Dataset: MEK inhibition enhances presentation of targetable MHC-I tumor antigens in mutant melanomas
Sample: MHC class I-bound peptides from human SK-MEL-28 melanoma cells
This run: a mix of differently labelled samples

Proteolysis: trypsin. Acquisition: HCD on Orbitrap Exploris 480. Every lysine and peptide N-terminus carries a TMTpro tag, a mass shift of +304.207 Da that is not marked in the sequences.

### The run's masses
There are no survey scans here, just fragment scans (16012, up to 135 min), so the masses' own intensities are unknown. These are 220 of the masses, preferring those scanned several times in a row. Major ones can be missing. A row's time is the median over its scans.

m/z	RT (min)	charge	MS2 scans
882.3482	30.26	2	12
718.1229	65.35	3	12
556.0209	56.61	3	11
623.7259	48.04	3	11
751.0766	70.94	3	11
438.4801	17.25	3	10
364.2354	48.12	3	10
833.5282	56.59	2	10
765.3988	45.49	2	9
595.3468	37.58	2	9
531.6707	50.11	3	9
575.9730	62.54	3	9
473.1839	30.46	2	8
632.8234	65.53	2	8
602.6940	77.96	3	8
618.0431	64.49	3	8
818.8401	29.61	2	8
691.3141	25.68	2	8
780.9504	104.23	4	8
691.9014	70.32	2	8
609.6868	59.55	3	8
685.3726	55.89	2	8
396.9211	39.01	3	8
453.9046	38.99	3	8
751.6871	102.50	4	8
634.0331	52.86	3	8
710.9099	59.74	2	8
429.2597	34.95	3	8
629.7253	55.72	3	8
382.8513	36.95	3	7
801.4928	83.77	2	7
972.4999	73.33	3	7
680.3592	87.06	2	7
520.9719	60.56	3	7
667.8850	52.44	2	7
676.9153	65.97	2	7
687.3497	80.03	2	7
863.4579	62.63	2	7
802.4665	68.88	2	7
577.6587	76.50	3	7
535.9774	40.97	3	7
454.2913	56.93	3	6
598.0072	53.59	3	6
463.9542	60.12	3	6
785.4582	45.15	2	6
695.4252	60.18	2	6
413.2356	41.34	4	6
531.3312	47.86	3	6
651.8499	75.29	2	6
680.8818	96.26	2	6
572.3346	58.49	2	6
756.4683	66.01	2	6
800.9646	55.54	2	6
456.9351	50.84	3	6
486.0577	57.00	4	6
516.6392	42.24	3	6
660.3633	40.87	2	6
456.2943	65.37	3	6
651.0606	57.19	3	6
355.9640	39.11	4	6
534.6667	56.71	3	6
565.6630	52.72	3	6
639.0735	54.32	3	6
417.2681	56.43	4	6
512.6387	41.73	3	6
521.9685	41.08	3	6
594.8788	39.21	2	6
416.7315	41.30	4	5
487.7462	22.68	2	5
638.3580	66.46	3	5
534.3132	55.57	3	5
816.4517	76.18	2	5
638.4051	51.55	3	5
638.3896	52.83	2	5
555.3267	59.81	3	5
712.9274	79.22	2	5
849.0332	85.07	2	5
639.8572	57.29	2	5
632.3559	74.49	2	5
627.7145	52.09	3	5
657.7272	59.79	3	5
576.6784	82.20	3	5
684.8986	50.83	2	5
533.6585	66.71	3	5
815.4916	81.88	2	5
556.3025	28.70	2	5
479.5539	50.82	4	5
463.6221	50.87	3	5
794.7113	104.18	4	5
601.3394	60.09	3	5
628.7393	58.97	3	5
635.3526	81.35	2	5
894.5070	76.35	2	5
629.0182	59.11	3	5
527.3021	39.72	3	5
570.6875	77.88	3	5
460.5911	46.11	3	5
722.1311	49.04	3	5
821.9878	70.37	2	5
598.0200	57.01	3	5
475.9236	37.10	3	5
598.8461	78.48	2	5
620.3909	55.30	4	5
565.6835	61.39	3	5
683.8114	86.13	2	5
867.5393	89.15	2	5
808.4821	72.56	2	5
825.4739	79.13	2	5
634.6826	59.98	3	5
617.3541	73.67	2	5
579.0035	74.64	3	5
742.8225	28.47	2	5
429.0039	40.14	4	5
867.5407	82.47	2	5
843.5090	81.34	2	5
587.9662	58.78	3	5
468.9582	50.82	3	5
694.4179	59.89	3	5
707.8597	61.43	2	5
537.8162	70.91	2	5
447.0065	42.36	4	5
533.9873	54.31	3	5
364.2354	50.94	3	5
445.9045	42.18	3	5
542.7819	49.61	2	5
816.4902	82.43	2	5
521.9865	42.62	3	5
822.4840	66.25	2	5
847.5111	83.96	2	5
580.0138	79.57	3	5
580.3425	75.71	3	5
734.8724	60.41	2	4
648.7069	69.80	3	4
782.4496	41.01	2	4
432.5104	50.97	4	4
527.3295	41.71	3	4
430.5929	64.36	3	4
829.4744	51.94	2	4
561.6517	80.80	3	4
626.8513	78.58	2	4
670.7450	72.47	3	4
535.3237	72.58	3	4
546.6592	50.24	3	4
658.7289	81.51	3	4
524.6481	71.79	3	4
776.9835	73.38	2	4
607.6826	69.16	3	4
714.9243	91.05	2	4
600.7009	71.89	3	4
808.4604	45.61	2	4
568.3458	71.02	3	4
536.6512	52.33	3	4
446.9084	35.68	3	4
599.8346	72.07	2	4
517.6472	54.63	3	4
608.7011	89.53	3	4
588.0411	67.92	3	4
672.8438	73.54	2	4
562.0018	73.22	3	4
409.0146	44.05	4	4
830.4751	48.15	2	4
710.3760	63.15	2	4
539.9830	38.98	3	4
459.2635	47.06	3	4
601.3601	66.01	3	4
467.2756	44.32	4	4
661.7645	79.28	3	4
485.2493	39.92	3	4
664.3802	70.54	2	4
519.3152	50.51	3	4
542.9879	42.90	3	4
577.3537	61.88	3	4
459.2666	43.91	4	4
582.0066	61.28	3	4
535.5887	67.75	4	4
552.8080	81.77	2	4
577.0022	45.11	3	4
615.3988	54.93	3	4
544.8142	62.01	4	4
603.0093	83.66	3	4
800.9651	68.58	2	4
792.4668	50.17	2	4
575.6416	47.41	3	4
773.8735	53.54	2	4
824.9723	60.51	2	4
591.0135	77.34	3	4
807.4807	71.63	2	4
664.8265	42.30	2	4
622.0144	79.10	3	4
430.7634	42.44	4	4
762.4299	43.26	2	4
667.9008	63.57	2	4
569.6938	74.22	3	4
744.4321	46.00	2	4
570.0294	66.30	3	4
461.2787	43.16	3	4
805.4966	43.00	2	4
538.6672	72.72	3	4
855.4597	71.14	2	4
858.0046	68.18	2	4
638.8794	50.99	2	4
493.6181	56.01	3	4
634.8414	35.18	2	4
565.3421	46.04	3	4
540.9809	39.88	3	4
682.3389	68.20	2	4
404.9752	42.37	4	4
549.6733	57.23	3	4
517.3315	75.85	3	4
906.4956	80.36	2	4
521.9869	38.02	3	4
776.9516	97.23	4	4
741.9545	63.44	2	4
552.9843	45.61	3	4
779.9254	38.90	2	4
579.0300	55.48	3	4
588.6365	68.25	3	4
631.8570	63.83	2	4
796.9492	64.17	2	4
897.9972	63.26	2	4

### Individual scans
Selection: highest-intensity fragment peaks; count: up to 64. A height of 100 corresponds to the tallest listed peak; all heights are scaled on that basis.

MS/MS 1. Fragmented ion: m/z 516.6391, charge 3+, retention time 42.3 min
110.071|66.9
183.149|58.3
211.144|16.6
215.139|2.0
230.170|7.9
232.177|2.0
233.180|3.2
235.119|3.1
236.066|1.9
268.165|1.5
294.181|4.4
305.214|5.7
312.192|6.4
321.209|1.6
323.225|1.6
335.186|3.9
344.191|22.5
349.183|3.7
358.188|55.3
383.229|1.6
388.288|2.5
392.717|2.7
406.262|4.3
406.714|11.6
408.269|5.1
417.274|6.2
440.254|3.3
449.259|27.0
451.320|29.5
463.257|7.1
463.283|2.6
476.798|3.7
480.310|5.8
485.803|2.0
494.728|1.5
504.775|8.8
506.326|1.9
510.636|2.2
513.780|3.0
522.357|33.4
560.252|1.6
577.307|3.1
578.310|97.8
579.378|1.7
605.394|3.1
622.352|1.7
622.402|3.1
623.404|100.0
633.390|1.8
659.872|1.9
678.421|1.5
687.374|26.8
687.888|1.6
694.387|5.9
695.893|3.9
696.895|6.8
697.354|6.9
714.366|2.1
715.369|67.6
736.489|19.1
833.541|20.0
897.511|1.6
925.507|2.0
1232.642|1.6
Peptide: TGDHPITAK, 0.99
Peaks accounted for:
immonium H	110.07
int(PI-CO)	183.15
int(PI)	211.14
int(IT)	215.14
int(HP)	235.12
int(PIT-H2O)	294.18
cleaved tag	305.21
int(PIT)	312.19
b4-H2O 2+	349.18
b4 2+	358.19
int(PITA)	383.23
b1	406.26
b5 2+	406.71
y5-H2O 2+	408.27
y5 2+	417.27
y1	451.32
b6 2+	463.26
b2	463.28
y6-H2O 2+	476.80
y6 2+	485.80
b7-H2O 2+	504.78
prec-H2O 3+	510.64
b7 2+	513.78
y2	522.36
b3	578.31
y3-H2O	605.39
y3	623.40
a4	687.37
b4-H2O	697.35
b4	715.37
y4	736.49
y5	833.54
a6	897.51
b6	925.51

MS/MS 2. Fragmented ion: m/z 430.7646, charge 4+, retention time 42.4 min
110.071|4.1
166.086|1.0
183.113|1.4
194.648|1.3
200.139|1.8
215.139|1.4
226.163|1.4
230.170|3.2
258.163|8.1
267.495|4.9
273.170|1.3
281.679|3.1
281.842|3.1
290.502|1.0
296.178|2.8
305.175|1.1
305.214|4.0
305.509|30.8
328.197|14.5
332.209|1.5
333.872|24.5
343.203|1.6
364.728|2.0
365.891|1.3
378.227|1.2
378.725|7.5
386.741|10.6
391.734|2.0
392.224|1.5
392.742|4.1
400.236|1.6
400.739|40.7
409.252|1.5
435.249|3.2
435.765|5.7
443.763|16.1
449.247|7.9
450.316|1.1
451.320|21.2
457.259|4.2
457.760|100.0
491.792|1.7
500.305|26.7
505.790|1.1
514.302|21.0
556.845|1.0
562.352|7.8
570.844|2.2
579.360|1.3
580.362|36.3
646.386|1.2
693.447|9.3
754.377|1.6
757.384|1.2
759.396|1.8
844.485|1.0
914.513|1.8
Peptide: RTTHNIIEK, 0.99
Peaks accounted for:
immonium H	110.07
y1 2+	226.16
b4 3+	267.50
b2-NH3 2+	273.17
y2-H2O 2+	281.68
cleaved tag	305.21
b5 3+	305.51
b3 2+	332.21
b6 3+	343.20
b4-H2O 2+	391.73
b4-NH3 2+	392.22
b4 2+	400.74
b5-NH3 2+	449.25
y1	451.32
b5 2+	457.76
b6-NH3 2+	505.79
b6 2+	514.30
y2-H2O	562.35
b7 2+	570.84
y2	580.36
b3-NH3	646.39
y3	693.45
b5	914.51

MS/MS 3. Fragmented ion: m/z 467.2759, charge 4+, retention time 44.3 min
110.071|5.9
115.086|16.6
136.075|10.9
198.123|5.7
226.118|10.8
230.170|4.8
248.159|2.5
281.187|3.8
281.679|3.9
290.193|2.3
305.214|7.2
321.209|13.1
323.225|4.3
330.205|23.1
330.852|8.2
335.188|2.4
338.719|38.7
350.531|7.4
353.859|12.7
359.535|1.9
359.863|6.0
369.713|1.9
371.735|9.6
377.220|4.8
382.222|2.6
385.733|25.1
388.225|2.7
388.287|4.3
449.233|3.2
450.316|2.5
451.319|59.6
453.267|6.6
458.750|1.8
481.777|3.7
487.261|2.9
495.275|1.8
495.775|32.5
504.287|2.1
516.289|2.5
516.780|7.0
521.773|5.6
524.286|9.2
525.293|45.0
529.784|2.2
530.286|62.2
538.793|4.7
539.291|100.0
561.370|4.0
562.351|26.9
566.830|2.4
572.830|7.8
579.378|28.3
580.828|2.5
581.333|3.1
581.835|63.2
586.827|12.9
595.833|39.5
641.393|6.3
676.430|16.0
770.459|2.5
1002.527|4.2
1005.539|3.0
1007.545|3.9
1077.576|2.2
Peptide: RTAHYGSLPQK, 0.99
Peaks accounted for:
immonium H	110.07
immonium Y	136.08
int(PQ-CO)	198.12
int(PQ)	226.12
y2-NH3 2+	281.68
y2 2+	290.19
cleaved tag	305.21
y3-NH3 2+	330.21
b6 3+	330.85
y3 2+	338.72
b7 3+	359.86
b4-NH3 2+	377.22
b4 2+	385.73
y1	451.32
b5-NH3 2+	458.75
b6-NH3 2+	487.26
b6 2+	495.78
b7-H2O 2+	530.29
b7 2+	539.29
y2-H2O	561.37
y2-NH3	562.35
y2	579.38
b8-H2O 2+	586.83
b8 2+	595.83
y3	676.43
b4	770.46
b7	1077.58

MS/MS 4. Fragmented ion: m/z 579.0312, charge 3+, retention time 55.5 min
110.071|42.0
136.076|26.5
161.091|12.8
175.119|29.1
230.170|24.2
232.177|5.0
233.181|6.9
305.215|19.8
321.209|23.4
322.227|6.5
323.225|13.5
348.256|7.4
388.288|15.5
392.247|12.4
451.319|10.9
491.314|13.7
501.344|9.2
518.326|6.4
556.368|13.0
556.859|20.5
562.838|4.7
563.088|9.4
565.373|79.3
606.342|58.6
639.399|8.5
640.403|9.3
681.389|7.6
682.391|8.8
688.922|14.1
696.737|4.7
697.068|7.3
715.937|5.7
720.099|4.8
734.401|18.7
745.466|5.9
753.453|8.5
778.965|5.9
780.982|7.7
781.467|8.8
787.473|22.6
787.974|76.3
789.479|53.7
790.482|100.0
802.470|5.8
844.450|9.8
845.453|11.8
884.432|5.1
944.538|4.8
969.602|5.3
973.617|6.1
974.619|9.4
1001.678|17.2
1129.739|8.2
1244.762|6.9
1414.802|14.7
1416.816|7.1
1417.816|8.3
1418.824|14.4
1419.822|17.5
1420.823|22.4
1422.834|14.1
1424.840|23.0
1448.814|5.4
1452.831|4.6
Peptide: SVDQPLKIAR, 0.99
Peaks accounted for:
y1	175.12
cleaved tag	305.22
b1	392.25
b2	491.31
y6 2+	501.34
y7-NH3 2+	556.86
y7 2+	565.37
b3	606.34
b7 2+	688.92
b4	734.40
b8 2+	745.47
b9 2+	780.98
b6	944.54
y6	1001.68
y7	1129.74
y8	1244.76

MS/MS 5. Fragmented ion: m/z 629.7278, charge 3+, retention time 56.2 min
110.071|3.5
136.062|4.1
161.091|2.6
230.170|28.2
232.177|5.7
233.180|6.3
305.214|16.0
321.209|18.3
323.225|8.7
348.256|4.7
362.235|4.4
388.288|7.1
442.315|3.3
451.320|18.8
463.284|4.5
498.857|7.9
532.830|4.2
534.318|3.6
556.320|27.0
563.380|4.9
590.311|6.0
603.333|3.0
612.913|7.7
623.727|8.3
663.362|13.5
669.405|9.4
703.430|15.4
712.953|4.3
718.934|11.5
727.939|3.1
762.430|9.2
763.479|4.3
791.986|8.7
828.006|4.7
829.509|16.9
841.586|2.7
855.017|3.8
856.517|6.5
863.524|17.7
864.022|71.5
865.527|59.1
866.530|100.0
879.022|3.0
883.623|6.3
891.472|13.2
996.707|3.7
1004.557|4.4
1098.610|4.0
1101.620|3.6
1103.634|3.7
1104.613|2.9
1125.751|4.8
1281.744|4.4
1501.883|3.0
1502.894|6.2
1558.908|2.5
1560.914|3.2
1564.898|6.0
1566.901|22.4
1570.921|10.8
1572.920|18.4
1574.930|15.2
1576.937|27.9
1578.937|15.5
Peptide: GTAEVELKK, 0.99
Peaks accounted for:
cleaved tag	305.21
b1	362.24
y2 2+	442.32
y1	451.32
b2	463.28
y3 2+	498.86
b3	534.32
y4 2+	563.38
y5 2+	612.91
prec-H2O 3+	623.73
b4	663.36
y7 2+	712.95
b8 2+	718.93
b5	762.43
y8 2+	763.48
y2	883.62
b6	891.47
y3	996.71
b7	1004.56
y4	1125.75

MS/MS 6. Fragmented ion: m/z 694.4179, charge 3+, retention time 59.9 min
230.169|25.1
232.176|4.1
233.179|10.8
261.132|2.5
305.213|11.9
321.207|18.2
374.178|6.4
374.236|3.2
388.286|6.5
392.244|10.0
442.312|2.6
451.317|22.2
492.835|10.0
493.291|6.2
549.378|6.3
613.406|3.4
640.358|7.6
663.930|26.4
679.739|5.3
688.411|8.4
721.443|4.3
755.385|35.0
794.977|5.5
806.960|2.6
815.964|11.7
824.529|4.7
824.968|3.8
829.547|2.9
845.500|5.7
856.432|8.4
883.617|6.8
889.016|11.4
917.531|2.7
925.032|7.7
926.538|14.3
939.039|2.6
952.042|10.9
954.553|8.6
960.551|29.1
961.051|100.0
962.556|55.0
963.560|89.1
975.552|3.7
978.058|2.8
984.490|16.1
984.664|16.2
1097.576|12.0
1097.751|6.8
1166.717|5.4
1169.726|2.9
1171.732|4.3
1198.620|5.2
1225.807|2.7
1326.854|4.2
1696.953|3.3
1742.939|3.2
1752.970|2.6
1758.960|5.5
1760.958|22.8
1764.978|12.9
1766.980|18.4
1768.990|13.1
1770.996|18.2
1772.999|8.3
Peptide: STFDTQITKK, 0.99
Peaks accounted for:
cleaved tag	305.21
b1	392.24
y2 2+	442.31
y1	451.32
y3 2+	492.84
b2	493.29
y4 2+	549.38
y5 2+	613.41
b3	640.36
y6 2+	663.93
prec-H2O 3+	688.41
y7 2+	721.44
b4	755.39
y8 2+	794.98
b9-H2O 2+	806.96
b9 2+	815.96
y9 2+	845.50
b5	856.43
y2	883.62
b6	984.49
y3	984.66
b7	1097.58
y4	1097.75
b8	1198.62
y5	1225.81
y6	1326.85

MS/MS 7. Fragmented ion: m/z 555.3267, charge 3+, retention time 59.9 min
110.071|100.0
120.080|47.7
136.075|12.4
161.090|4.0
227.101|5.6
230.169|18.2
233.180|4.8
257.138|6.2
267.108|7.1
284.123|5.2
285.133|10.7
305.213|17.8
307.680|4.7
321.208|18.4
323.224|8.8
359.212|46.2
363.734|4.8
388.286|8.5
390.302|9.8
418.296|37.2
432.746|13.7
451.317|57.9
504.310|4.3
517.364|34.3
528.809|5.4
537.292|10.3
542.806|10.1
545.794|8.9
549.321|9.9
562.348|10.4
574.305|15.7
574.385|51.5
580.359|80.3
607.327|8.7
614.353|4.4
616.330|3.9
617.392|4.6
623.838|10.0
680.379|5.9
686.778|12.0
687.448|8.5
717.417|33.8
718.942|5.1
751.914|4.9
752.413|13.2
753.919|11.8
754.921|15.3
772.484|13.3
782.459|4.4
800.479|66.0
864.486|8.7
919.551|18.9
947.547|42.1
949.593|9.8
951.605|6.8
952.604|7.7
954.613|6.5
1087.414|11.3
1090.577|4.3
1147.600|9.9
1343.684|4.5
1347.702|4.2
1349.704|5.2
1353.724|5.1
Peptide: LVGPEFHEK, 0.99
Peaks accounted for:
immonium H	110.07
immonium F	120.08
int(PE)	227.10
int(FH-CO)	257.14
int(HE)	267.11
int(GPE)	284.12
int(FH)	285.13
cleaved tag	305.21
y3 2+	359.21
a1	390.30
b1	418.30
y4 2+	432.75
y1	451.32
b2	517.36
b7 2+	542.81
y6 2+	545.79
prec-H2O 3+	549.32
y2-H2O	562.35
y7 2+	574.31
b3	574.39
y2	580.36
b8 2+	607.33
y8 2+	623.84
y3	717.42
a5	772.48
b5	800.48
y4	864.49
a6	919.55
b6	947.55
y6	1090.58
y7	1147.60

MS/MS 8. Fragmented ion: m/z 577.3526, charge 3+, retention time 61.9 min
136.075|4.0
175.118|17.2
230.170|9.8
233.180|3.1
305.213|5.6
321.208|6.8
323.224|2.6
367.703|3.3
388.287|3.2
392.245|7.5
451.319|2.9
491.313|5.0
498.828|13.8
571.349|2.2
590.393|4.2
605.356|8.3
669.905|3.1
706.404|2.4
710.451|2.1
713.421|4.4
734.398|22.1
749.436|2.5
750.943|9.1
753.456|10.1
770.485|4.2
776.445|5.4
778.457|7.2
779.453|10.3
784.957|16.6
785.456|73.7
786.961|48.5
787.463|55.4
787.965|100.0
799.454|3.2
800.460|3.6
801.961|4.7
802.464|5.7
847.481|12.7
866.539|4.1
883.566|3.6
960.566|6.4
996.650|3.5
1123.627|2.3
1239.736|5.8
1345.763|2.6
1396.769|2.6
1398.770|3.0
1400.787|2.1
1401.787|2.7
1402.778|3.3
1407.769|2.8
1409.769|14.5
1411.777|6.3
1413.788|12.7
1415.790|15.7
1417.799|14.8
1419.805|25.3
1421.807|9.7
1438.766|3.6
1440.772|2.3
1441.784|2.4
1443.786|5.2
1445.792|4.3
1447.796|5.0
Peptide: SVNELIYKR, 0.99
Peaks accounted for:
immonium Y	136.08
y1	175.12
cleaved tag	305.21
b1	392.25
b2	491.31
y5 2+	498.83
prec-H2O 3+	571.35
y2-NH3	590.39
b3	605.36
y8 2+	669.91
a4	706.40
b4	734.40
y3-NH3	753.46
y3	770.49
b5	847.48
y4-NH3	866.54
y4	883.57
b6	960.57
y5	996.65
b7	1123.63
y7	1239.74

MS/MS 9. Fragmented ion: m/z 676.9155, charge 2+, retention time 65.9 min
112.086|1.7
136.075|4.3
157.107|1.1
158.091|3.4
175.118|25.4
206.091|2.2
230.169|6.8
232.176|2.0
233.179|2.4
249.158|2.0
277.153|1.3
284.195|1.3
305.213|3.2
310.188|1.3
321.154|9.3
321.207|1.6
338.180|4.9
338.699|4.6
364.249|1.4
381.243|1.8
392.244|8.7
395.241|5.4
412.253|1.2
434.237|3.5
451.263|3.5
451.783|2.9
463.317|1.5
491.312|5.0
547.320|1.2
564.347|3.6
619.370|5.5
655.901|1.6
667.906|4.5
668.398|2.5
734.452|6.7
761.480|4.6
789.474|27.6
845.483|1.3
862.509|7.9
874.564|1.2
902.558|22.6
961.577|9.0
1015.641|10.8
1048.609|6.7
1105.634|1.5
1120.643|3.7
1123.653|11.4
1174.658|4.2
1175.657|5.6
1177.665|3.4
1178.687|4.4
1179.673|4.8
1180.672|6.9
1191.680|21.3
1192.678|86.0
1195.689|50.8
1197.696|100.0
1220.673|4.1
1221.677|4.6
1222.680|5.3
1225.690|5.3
Peptide: SVQGIIIYR, 0.99
Peaks accounted for:
immonium R-NH3	112.09
immonium Y	136.08
y1-H2O	157.11
y1-NH3	158.09
y1	175.12
int(GII)	284.20
cleaved tag	305.21
y2-NH3	321.15
y2	338.18
a1	364.25
b1	392.24
int(QGII)	412.25
y3-NH3	434.24
y3	451.26
a2	463.32
b2	491.31
y4-NH3	547.32
y4	564.35
b3	619.37
prec-H2O 2+	667.91
prec-NH3 2+	668.40
y6	734.45
a5	761.48
b5	789.47
y7-NH3	845.48
y7	862.51
a6	874.56
b6	902.56
y8	961.58
b7	1015.64

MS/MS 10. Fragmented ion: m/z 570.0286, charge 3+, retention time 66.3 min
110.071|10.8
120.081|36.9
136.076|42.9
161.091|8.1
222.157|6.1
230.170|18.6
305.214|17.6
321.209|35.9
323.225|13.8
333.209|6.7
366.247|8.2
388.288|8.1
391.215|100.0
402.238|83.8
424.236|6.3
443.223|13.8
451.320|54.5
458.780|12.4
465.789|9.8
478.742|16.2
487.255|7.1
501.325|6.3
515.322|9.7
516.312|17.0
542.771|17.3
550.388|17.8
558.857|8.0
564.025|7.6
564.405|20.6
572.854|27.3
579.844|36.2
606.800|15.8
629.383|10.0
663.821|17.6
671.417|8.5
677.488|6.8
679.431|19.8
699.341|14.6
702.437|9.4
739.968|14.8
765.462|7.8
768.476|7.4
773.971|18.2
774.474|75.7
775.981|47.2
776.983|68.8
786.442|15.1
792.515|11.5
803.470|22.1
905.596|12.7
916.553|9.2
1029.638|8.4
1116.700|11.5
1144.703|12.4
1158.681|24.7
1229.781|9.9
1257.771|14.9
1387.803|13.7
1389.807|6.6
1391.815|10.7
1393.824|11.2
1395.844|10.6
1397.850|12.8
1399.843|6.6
Peptide: RINDIIEVK, 0.98
Peaks accounted for:
cleaved tag	305.21
b4 2+	402.24
y1	451.32
b5 2+	458.78
b6 2+	515.32
y2	550.39
prec-H2O 3+	564.03
b7 2+	579.84
b8 2+	629.38
b3-NH3	671.42
y3	679.43
b4-NH3	786.44
y4	792.52
b4	803.47
y5	905.60
b5	916.55
b6	1029.64
b7	1158.68

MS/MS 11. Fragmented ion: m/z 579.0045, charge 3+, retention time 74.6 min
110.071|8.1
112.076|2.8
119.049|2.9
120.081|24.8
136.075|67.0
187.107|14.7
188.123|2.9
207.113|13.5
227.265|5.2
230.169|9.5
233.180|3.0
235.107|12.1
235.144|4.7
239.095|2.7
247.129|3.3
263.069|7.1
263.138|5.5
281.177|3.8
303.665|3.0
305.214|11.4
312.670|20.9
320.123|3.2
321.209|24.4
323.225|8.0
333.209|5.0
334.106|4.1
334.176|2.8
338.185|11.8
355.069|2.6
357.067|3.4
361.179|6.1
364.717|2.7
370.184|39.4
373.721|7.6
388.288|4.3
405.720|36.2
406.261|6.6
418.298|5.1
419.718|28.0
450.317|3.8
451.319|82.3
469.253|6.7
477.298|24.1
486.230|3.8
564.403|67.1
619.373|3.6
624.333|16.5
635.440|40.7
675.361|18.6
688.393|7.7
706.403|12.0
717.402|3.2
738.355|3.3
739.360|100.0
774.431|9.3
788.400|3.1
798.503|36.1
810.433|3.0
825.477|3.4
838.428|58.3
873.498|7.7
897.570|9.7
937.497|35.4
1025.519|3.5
Peptide: TAM[Oxidation]DVVYALK, 0.99
Peaks accounted for:
immonium Y	136.08
int(YA-CO)	207.11
int(YA)	235.11
int(VY-CO)	235.14
int(M[Oxidation]D)	263.07
int(VY)	263.14
cleaved tag	305.21
int(AM[Oxidation]D)	334.11
int(VYA)	334.18
b1	406.26
y1	451.32
b2	477.30
y2	564.40
b3	624.33
y3	635.44
b4-CH4SO	675.36
b4	739.36
b5-CH4SO	774.43
y4	798.50
a5	810.43
b5	838.43
b6-CH4SO	873.50
y5	897.57
b6	937.50

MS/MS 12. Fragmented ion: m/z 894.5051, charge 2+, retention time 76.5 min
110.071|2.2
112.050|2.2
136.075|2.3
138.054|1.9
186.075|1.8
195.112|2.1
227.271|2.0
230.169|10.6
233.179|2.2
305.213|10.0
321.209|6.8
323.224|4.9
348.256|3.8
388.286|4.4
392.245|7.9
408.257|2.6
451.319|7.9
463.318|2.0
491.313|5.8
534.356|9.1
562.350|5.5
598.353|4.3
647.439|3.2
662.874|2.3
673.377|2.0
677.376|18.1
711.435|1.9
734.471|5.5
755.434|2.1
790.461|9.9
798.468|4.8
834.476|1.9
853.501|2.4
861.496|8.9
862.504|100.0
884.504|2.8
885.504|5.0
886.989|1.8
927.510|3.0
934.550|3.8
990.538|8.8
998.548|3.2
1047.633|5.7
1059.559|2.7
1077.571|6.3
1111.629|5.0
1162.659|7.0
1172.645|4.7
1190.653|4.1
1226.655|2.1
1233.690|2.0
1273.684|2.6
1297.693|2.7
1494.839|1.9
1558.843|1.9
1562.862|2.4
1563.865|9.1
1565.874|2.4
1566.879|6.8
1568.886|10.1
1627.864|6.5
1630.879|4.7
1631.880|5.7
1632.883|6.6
Peptide: SVADLAESIM[Oxidation]K, 0.99
Peaks accounted for:
cleaved tag	305.21
b1	392.25
y1	451.32
a2	463.32
b2	491.31
a3	534.36
b3	562.35
y2	598.35
y3-CH4SO	647.44
b4	677.38
y3	711.44
y4-CH4SO	734.47
b5	790.46
y4	798.47
b6	861.50
prec-CH4SO 2+	862.50
prec-H2O 2+	885.50
y5	927.51
y6-CH4SO	934.55
b7	990.54
y6	998.55
y7-CH4SO	1047.63
b8-H2O	1059.56
b8	1077.57
y7	1111.63
a9	1162.66
b9-H2O	1172.65
b9	1190.65
y8	1226.66
y9-CH4SO	1233.69
b10-CH4SO	1273.68
y9	1297.69

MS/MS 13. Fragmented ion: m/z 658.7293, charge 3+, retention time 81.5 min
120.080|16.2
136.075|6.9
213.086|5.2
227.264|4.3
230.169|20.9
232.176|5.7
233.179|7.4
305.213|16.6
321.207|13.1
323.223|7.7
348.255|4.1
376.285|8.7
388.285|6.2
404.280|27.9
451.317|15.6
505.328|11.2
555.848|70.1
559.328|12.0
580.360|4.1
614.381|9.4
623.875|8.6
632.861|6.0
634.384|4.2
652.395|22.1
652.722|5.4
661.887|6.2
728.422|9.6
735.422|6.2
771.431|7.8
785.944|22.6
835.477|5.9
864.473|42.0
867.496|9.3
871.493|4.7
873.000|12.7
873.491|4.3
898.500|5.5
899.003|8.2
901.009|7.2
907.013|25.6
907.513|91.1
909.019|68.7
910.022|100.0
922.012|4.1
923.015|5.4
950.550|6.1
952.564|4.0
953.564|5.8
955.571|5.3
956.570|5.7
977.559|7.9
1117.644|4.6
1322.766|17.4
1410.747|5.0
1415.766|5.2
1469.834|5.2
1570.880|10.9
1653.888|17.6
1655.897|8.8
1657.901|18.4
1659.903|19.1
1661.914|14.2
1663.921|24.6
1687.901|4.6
Peptide: VTFPDIIRNYK, 0.99
Peaks accounted for:
immonium F	120.08
immonium Y	136.08
cleaved tag	305.21
a1	376.29
b1	404.28
y1	451.32
b2	505.33
y6 2+	555.85
y2	614.38
b8 2+	623.88
b3-H2O	634.38
b3	652.40
prec-H2O 3+	652.72
y8 2+	661.89
y3	728.42
y9 2+	735.42
y10 2+	785.94
b5	864.47
y4-NH3	867.50
b6	977.56
y8	1322.77
y9	1469.83
y10	1570.88

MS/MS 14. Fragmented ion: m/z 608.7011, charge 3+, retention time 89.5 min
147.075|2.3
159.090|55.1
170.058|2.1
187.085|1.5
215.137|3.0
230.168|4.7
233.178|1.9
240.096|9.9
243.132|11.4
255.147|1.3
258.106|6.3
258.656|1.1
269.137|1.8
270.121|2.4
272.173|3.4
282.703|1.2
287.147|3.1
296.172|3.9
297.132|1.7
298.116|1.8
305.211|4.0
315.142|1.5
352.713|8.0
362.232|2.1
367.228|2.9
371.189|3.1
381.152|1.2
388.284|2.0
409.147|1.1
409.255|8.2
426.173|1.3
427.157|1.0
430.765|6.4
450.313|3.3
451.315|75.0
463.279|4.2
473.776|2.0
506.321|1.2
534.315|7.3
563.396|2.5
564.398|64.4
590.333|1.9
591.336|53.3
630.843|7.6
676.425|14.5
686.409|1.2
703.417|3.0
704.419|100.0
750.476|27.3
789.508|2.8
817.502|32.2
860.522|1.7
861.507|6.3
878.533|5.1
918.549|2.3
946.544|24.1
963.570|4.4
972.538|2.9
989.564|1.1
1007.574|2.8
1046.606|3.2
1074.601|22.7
Peptide: GTAGLLEQWLK, 0.99
Peaks accounted for:
immonium W	159.09
int(LE-CO)	215.14
int(EQ-H2O)	240.10
int(LE)	243.13
int(EQ)	258.11
y2 2+	282.70
int(QW-CO)	287.15
cleaved tag	305.21
int(QW)	315.14
b1	362.23
y3-NH3 2+	367.23
int(LEQ)	371.19
y1	451.32
b2	463.28
a3	506.32
b3	534.32
y2	564.40
b4	591.34
a5	676.43
b5-H2O	686.41
b5	704.42
y3	750.48
a6	789.51
b6	817.50
y4-H2O	860.52
y4-NH3	861.51
y4	878.53
a7	918.55
b7	946.54
y5-H2O	989.56
y5	1007.57
a8	1046.61
b8	1074.60

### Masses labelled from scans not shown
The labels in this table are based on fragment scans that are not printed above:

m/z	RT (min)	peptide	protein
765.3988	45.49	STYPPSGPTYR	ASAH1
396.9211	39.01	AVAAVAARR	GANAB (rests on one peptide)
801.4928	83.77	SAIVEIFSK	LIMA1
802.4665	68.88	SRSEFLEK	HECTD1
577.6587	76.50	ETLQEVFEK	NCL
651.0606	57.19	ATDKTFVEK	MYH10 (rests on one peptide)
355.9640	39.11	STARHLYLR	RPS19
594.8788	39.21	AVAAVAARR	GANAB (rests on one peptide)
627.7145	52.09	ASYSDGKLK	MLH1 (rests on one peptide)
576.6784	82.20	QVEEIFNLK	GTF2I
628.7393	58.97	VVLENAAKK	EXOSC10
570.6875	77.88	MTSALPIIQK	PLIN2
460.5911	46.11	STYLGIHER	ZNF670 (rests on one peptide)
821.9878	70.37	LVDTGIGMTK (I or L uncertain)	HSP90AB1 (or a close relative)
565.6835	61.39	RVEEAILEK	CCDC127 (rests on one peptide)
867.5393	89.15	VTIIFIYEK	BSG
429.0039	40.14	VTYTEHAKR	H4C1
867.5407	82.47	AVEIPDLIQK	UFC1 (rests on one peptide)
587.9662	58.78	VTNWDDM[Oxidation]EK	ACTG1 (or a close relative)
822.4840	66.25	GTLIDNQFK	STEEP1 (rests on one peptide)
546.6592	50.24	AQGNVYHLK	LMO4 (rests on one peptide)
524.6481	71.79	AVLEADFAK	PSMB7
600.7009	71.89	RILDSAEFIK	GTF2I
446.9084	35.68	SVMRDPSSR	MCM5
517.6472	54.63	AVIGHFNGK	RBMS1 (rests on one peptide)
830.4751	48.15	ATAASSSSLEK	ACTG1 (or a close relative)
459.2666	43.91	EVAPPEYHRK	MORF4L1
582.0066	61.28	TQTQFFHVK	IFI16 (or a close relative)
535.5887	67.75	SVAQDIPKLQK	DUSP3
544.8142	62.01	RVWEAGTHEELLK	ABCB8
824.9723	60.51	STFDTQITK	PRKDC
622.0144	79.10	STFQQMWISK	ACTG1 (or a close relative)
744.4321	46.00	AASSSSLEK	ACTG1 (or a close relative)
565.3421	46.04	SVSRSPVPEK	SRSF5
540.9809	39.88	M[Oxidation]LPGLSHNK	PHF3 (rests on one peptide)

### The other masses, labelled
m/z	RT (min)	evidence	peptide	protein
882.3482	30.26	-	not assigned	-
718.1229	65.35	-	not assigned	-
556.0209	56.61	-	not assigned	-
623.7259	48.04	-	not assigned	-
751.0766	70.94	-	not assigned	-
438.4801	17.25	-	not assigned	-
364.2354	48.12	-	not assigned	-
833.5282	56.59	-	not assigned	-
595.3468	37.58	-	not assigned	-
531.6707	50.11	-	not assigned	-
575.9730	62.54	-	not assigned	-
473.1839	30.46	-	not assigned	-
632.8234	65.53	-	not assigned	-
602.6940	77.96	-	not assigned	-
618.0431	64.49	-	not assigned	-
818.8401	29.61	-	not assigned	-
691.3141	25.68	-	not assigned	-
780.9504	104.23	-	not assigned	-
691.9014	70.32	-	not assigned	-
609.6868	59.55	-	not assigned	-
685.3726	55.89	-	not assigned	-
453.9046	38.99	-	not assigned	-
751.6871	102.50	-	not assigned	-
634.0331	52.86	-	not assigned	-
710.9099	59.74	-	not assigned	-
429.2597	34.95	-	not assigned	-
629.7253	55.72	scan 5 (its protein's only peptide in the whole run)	GTAEVELKK	PKM (rests on one peptide)
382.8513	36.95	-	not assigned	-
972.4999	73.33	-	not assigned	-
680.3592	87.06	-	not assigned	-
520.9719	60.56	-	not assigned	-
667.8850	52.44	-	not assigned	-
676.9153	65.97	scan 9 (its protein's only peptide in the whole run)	SVQGIIIYR	SLC25A5 (or a close relative) (rests on one peptide)
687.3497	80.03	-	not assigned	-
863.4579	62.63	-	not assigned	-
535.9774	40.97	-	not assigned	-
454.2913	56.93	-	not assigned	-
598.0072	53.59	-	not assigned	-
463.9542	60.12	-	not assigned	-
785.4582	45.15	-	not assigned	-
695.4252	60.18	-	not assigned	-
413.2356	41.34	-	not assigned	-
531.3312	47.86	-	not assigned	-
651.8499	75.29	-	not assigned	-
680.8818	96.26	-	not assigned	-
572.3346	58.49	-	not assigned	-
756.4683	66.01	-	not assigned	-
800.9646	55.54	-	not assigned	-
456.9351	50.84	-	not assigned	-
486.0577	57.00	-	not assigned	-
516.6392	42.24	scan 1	TGDHPITAK	ATP1A1 (or a close relative)
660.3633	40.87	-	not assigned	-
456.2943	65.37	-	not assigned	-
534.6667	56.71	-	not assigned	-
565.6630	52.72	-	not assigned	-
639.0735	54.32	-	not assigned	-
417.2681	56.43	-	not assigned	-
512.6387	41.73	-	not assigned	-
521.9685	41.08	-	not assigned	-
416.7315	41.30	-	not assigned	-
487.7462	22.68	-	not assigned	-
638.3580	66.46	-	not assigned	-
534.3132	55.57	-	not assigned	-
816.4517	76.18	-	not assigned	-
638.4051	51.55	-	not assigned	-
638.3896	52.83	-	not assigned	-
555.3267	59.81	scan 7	LVGPEFHEK	PLEC
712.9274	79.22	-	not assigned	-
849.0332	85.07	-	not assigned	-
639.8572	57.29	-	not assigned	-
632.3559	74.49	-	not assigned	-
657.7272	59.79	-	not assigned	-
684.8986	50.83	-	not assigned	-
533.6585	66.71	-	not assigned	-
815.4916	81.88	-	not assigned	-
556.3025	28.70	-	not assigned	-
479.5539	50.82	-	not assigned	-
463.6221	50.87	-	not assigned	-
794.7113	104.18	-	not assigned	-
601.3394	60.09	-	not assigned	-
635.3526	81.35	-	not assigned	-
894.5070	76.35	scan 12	SVADLAESIM[Oxidation]K	LDHA
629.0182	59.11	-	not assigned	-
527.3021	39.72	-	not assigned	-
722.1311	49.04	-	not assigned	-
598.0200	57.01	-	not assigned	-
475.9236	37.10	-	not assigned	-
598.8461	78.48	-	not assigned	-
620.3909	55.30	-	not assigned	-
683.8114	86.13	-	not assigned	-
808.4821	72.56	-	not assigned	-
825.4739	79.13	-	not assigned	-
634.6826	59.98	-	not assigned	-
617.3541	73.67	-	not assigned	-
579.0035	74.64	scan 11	TAM[Oxidation]DVVYALK	H4C1
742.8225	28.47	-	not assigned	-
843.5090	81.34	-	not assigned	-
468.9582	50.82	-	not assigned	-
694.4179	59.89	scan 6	STFDTQITKK	PRKDC
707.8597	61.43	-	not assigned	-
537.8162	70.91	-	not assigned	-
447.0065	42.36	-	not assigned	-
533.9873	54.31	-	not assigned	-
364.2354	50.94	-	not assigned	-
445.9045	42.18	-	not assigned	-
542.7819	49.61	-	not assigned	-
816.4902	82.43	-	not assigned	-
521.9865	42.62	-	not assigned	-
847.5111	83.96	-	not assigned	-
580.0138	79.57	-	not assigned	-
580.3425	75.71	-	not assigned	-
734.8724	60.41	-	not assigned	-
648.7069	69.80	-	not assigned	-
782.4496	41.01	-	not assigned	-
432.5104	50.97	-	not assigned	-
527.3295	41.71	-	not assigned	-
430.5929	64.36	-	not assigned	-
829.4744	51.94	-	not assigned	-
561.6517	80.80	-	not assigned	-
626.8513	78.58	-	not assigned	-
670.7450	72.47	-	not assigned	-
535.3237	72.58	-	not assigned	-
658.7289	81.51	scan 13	VTFPDIIRNYK	STAT1
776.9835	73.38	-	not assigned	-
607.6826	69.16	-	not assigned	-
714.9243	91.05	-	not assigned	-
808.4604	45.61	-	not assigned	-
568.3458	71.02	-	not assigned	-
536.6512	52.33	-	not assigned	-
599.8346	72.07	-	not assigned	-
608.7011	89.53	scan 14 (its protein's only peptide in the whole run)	GTAGLLEQWLK	HMCES (rests on one peptide)
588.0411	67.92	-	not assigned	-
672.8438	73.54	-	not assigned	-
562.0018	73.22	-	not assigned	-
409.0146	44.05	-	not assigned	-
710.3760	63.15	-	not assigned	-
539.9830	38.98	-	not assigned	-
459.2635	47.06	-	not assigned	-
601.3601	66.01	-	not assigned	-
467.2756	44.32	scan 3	RTAHYGSLPQK	MBP
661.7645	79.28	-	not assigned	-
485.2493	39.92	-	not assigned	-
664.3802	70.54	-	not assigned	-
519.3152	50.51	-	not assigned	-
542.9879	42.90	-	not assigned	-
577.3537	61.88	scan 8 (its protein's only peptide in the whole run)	SVNELIYKR	RPL7 (rests on one peptide)
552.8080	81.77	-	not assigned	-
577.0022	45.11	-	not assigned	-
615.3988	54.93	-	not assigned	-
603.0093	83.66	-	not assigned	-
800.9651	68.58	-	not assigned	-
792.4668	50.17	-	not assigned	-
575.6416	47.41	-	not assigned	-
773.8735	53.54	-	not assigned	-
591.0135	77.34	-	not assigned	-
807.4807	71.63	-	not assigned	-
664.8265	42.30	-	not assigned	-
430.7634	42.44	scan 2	RTTHNIIEK	SREBF2
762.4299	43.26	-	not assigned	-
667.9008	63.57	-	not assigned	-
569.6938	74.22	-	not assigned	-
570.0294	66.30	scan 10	RINDIIEVK	MYO1D
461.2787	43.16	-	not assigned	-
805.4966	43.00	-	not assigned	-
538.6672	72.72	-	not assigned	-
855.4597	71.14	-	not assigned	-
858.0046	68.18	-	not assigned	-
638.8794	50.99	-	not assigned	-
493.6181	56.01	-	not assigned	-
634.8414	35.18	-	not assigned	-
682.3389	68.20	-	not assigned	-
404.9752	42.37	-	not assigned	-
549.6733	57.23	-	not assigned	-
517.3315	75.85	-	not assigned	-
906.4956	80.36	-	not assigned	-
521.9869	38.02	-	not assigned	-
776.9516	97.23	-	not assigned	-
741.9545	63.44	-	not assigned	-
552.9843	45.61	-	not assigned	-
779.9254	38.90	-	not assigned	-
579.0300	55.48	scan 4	SVDQPLKIAR	CAPZB
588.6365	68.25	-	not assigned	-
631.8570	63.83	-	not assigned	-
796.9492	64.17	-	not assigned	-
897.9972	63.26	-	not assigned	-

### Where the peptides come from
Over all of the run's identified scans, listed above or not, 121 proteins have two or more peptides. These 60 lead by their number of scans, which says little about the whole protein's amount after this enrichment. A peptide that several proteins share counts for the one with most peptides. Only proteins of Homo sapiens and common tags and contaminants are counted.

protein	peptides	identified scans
Actin, cytoplasmic 2 (ACTG1, P63261) (or a close relative)	10	67
Perilipin-2 (PLIN2, Q99541)	7	57
Sodium/potassium-transporting ATPase subunit alpha-1 (ATP1A1, P05023)	8	48
Histone H4 (H4C1, P62805)	4	34
PRELI domain containing protein 3B (PRELID3B, Q9Y3B1)	3	33
Vimentin (VIM, P08670)	7	30
DNA-dependent protein kinase catalytic subunit (PRKDC, P78527)	6	30
Cytoplasmic dynein 1 heavy chain 1 (DYNC1H1, Q14204)	8	26
Small ribosomal subunit protein uS7 (RPS5, P46782)	5	26
Gamma-interferon-inducible protein 16 (IFI16, Q16666)	5	26
Signal transducer and activator of transcription 1-alpha/beta (STAT1, P42224)	4	26
E3 SUMO-protein ligase RanBP2 (RANBP2, P49792)	4	25
Mortality factor 4-like protein 1 (MORF4L1, Q9UBU8)	5	24
High mobility group protein HMG-I/HMG-Y (HMGA1, P17096)	4	24
LIM domain and actin-binding protein 1 (LIMA1, Q9UHB6)	4	23
Histone H2B type 3-B (H2BC26, Q8N257) (or a close relative)	3	23
Histone H1.4 (H1-4, P10412)	6	22
MICOS complex subunit MIC60 (IMMT, Q16891)	6	22
Pre-mRNA-processing-splicing factor 8 (PRPF8, Q6P2Q9)	6	21
Heat shock protein HSP 90-beta (HSP90AB1, P08238) (or a close relative)	4	21
Melanophilin (MLPH, Q9BV36)	5	20
Proteasome subunit beta type-7 (PSMB7, Q99436)	3	20
Plectin (PLEC, Q15149)	6	19
L-lactate dehydrogenase A chain (LDHA, P00338)	3	19
Hexokinase-2 (HK2, P52789)	3	19
General transcription factor II-I (GTF2I, P78347)	4	18
Transmembrane glycoprotein NMB (GPNMB, Q14956)	4	18
Unconventional myosin-Id (MYO1D, O94832)	5	16
Microtubule-associated protein 4 (MAP4, P27816)	4	16
U5 small nuclear ribonucleoprotein 200 kDa helicase (SNRNP200, O75643)	4	16
Basigin (BSG, P35613)	3	16
Myosin-11 (MYH11, P35749) (or a close relative)	2	16
Neuroblast differentiation-associated protein AHNAK (AHNAK, Q09666)	5	15
DNA topoisomerase 2-beta (TOP2B, Q02880)	3	15
Complex I assembly factor ACAD9, mitochondrial (ACAD9, Q9H845)	3	15
Trans-Golgi network integral membrane protein 2 (TGOLN2, O43493)	2	15
Elongation factor 1-alpha 1 (EEF1A1, P68104) (or a close relative)	4	14
Biogenesis of lysosome-related organelles complex 1 subunit 1 (BLOC1S1, P78537)	3	14
T-complex protein 1 subunit eta (CCT7, Q99832)	3	14
General transcription factor IIH subunit 2-like protein (GTF2H2C, Q6P1K8) (or a close relative)	2	14
Clathrin interactor 1 (CLINT1, Q14677)	2	14
Lon protease homolog 2, peroxisomal (LONP2, Q86WA8)	2	14
F-actin-capping protein subunit beta (CAPZB, P47756)	3	13
Sterol regulatory element-binding protein 2 (SREBF2, Q12772)	2	13
Small ribosomal subunit protein eS19 (RPS19, P39019)	2	13
Structural maintenance of chromosomes protein 4 (SMC4, Q9NTJ3)	4	12
Solute carrier family 25 member 32 (SLC25A32, Q9H2D1)	4	12
Electrogenic aspartate/glutamate antiporter SLC25A13, mitochondrial (SLC25A13, Q9UJS0)	3	12
E3 ubiquitin-protein ligase HECTD1 (HECTD1, Q9ULT8)	3	12
DNA replication licensing factor MCM4 (MCM4, P33991)	3	12
Small ribosomal subunit protein uS3 (RPS3, P23396)	3	12
Histone H2B type 1-D (H2BC5, P58876) (or a close relative)	2	12
Dual specificity protein phosphatase 3 (DUSP3, P51452)	2	12
116 kDa U5 small nuclear ribonucleoprotein component (EFTUD2, Q15029)	2	12
Annexin A1 (ANXA1, P04083)	2	12
Replication protein A 70 kDa DNA-binding subunit (RPA1, P27694)	3	11
PRELI domain-containing protein 1, mitochondrial (PRELID1, Q9Y255)	3	11
Large ribosomal subunit protein eL24 (RPL24, P83731)	3	11
DNA-directed RNA polymerases I, II, and III subunit RPABC5 (POLR2L, P62875)	3	11
Nesprin-2 (SYNE2, Q8WXH0)	2	11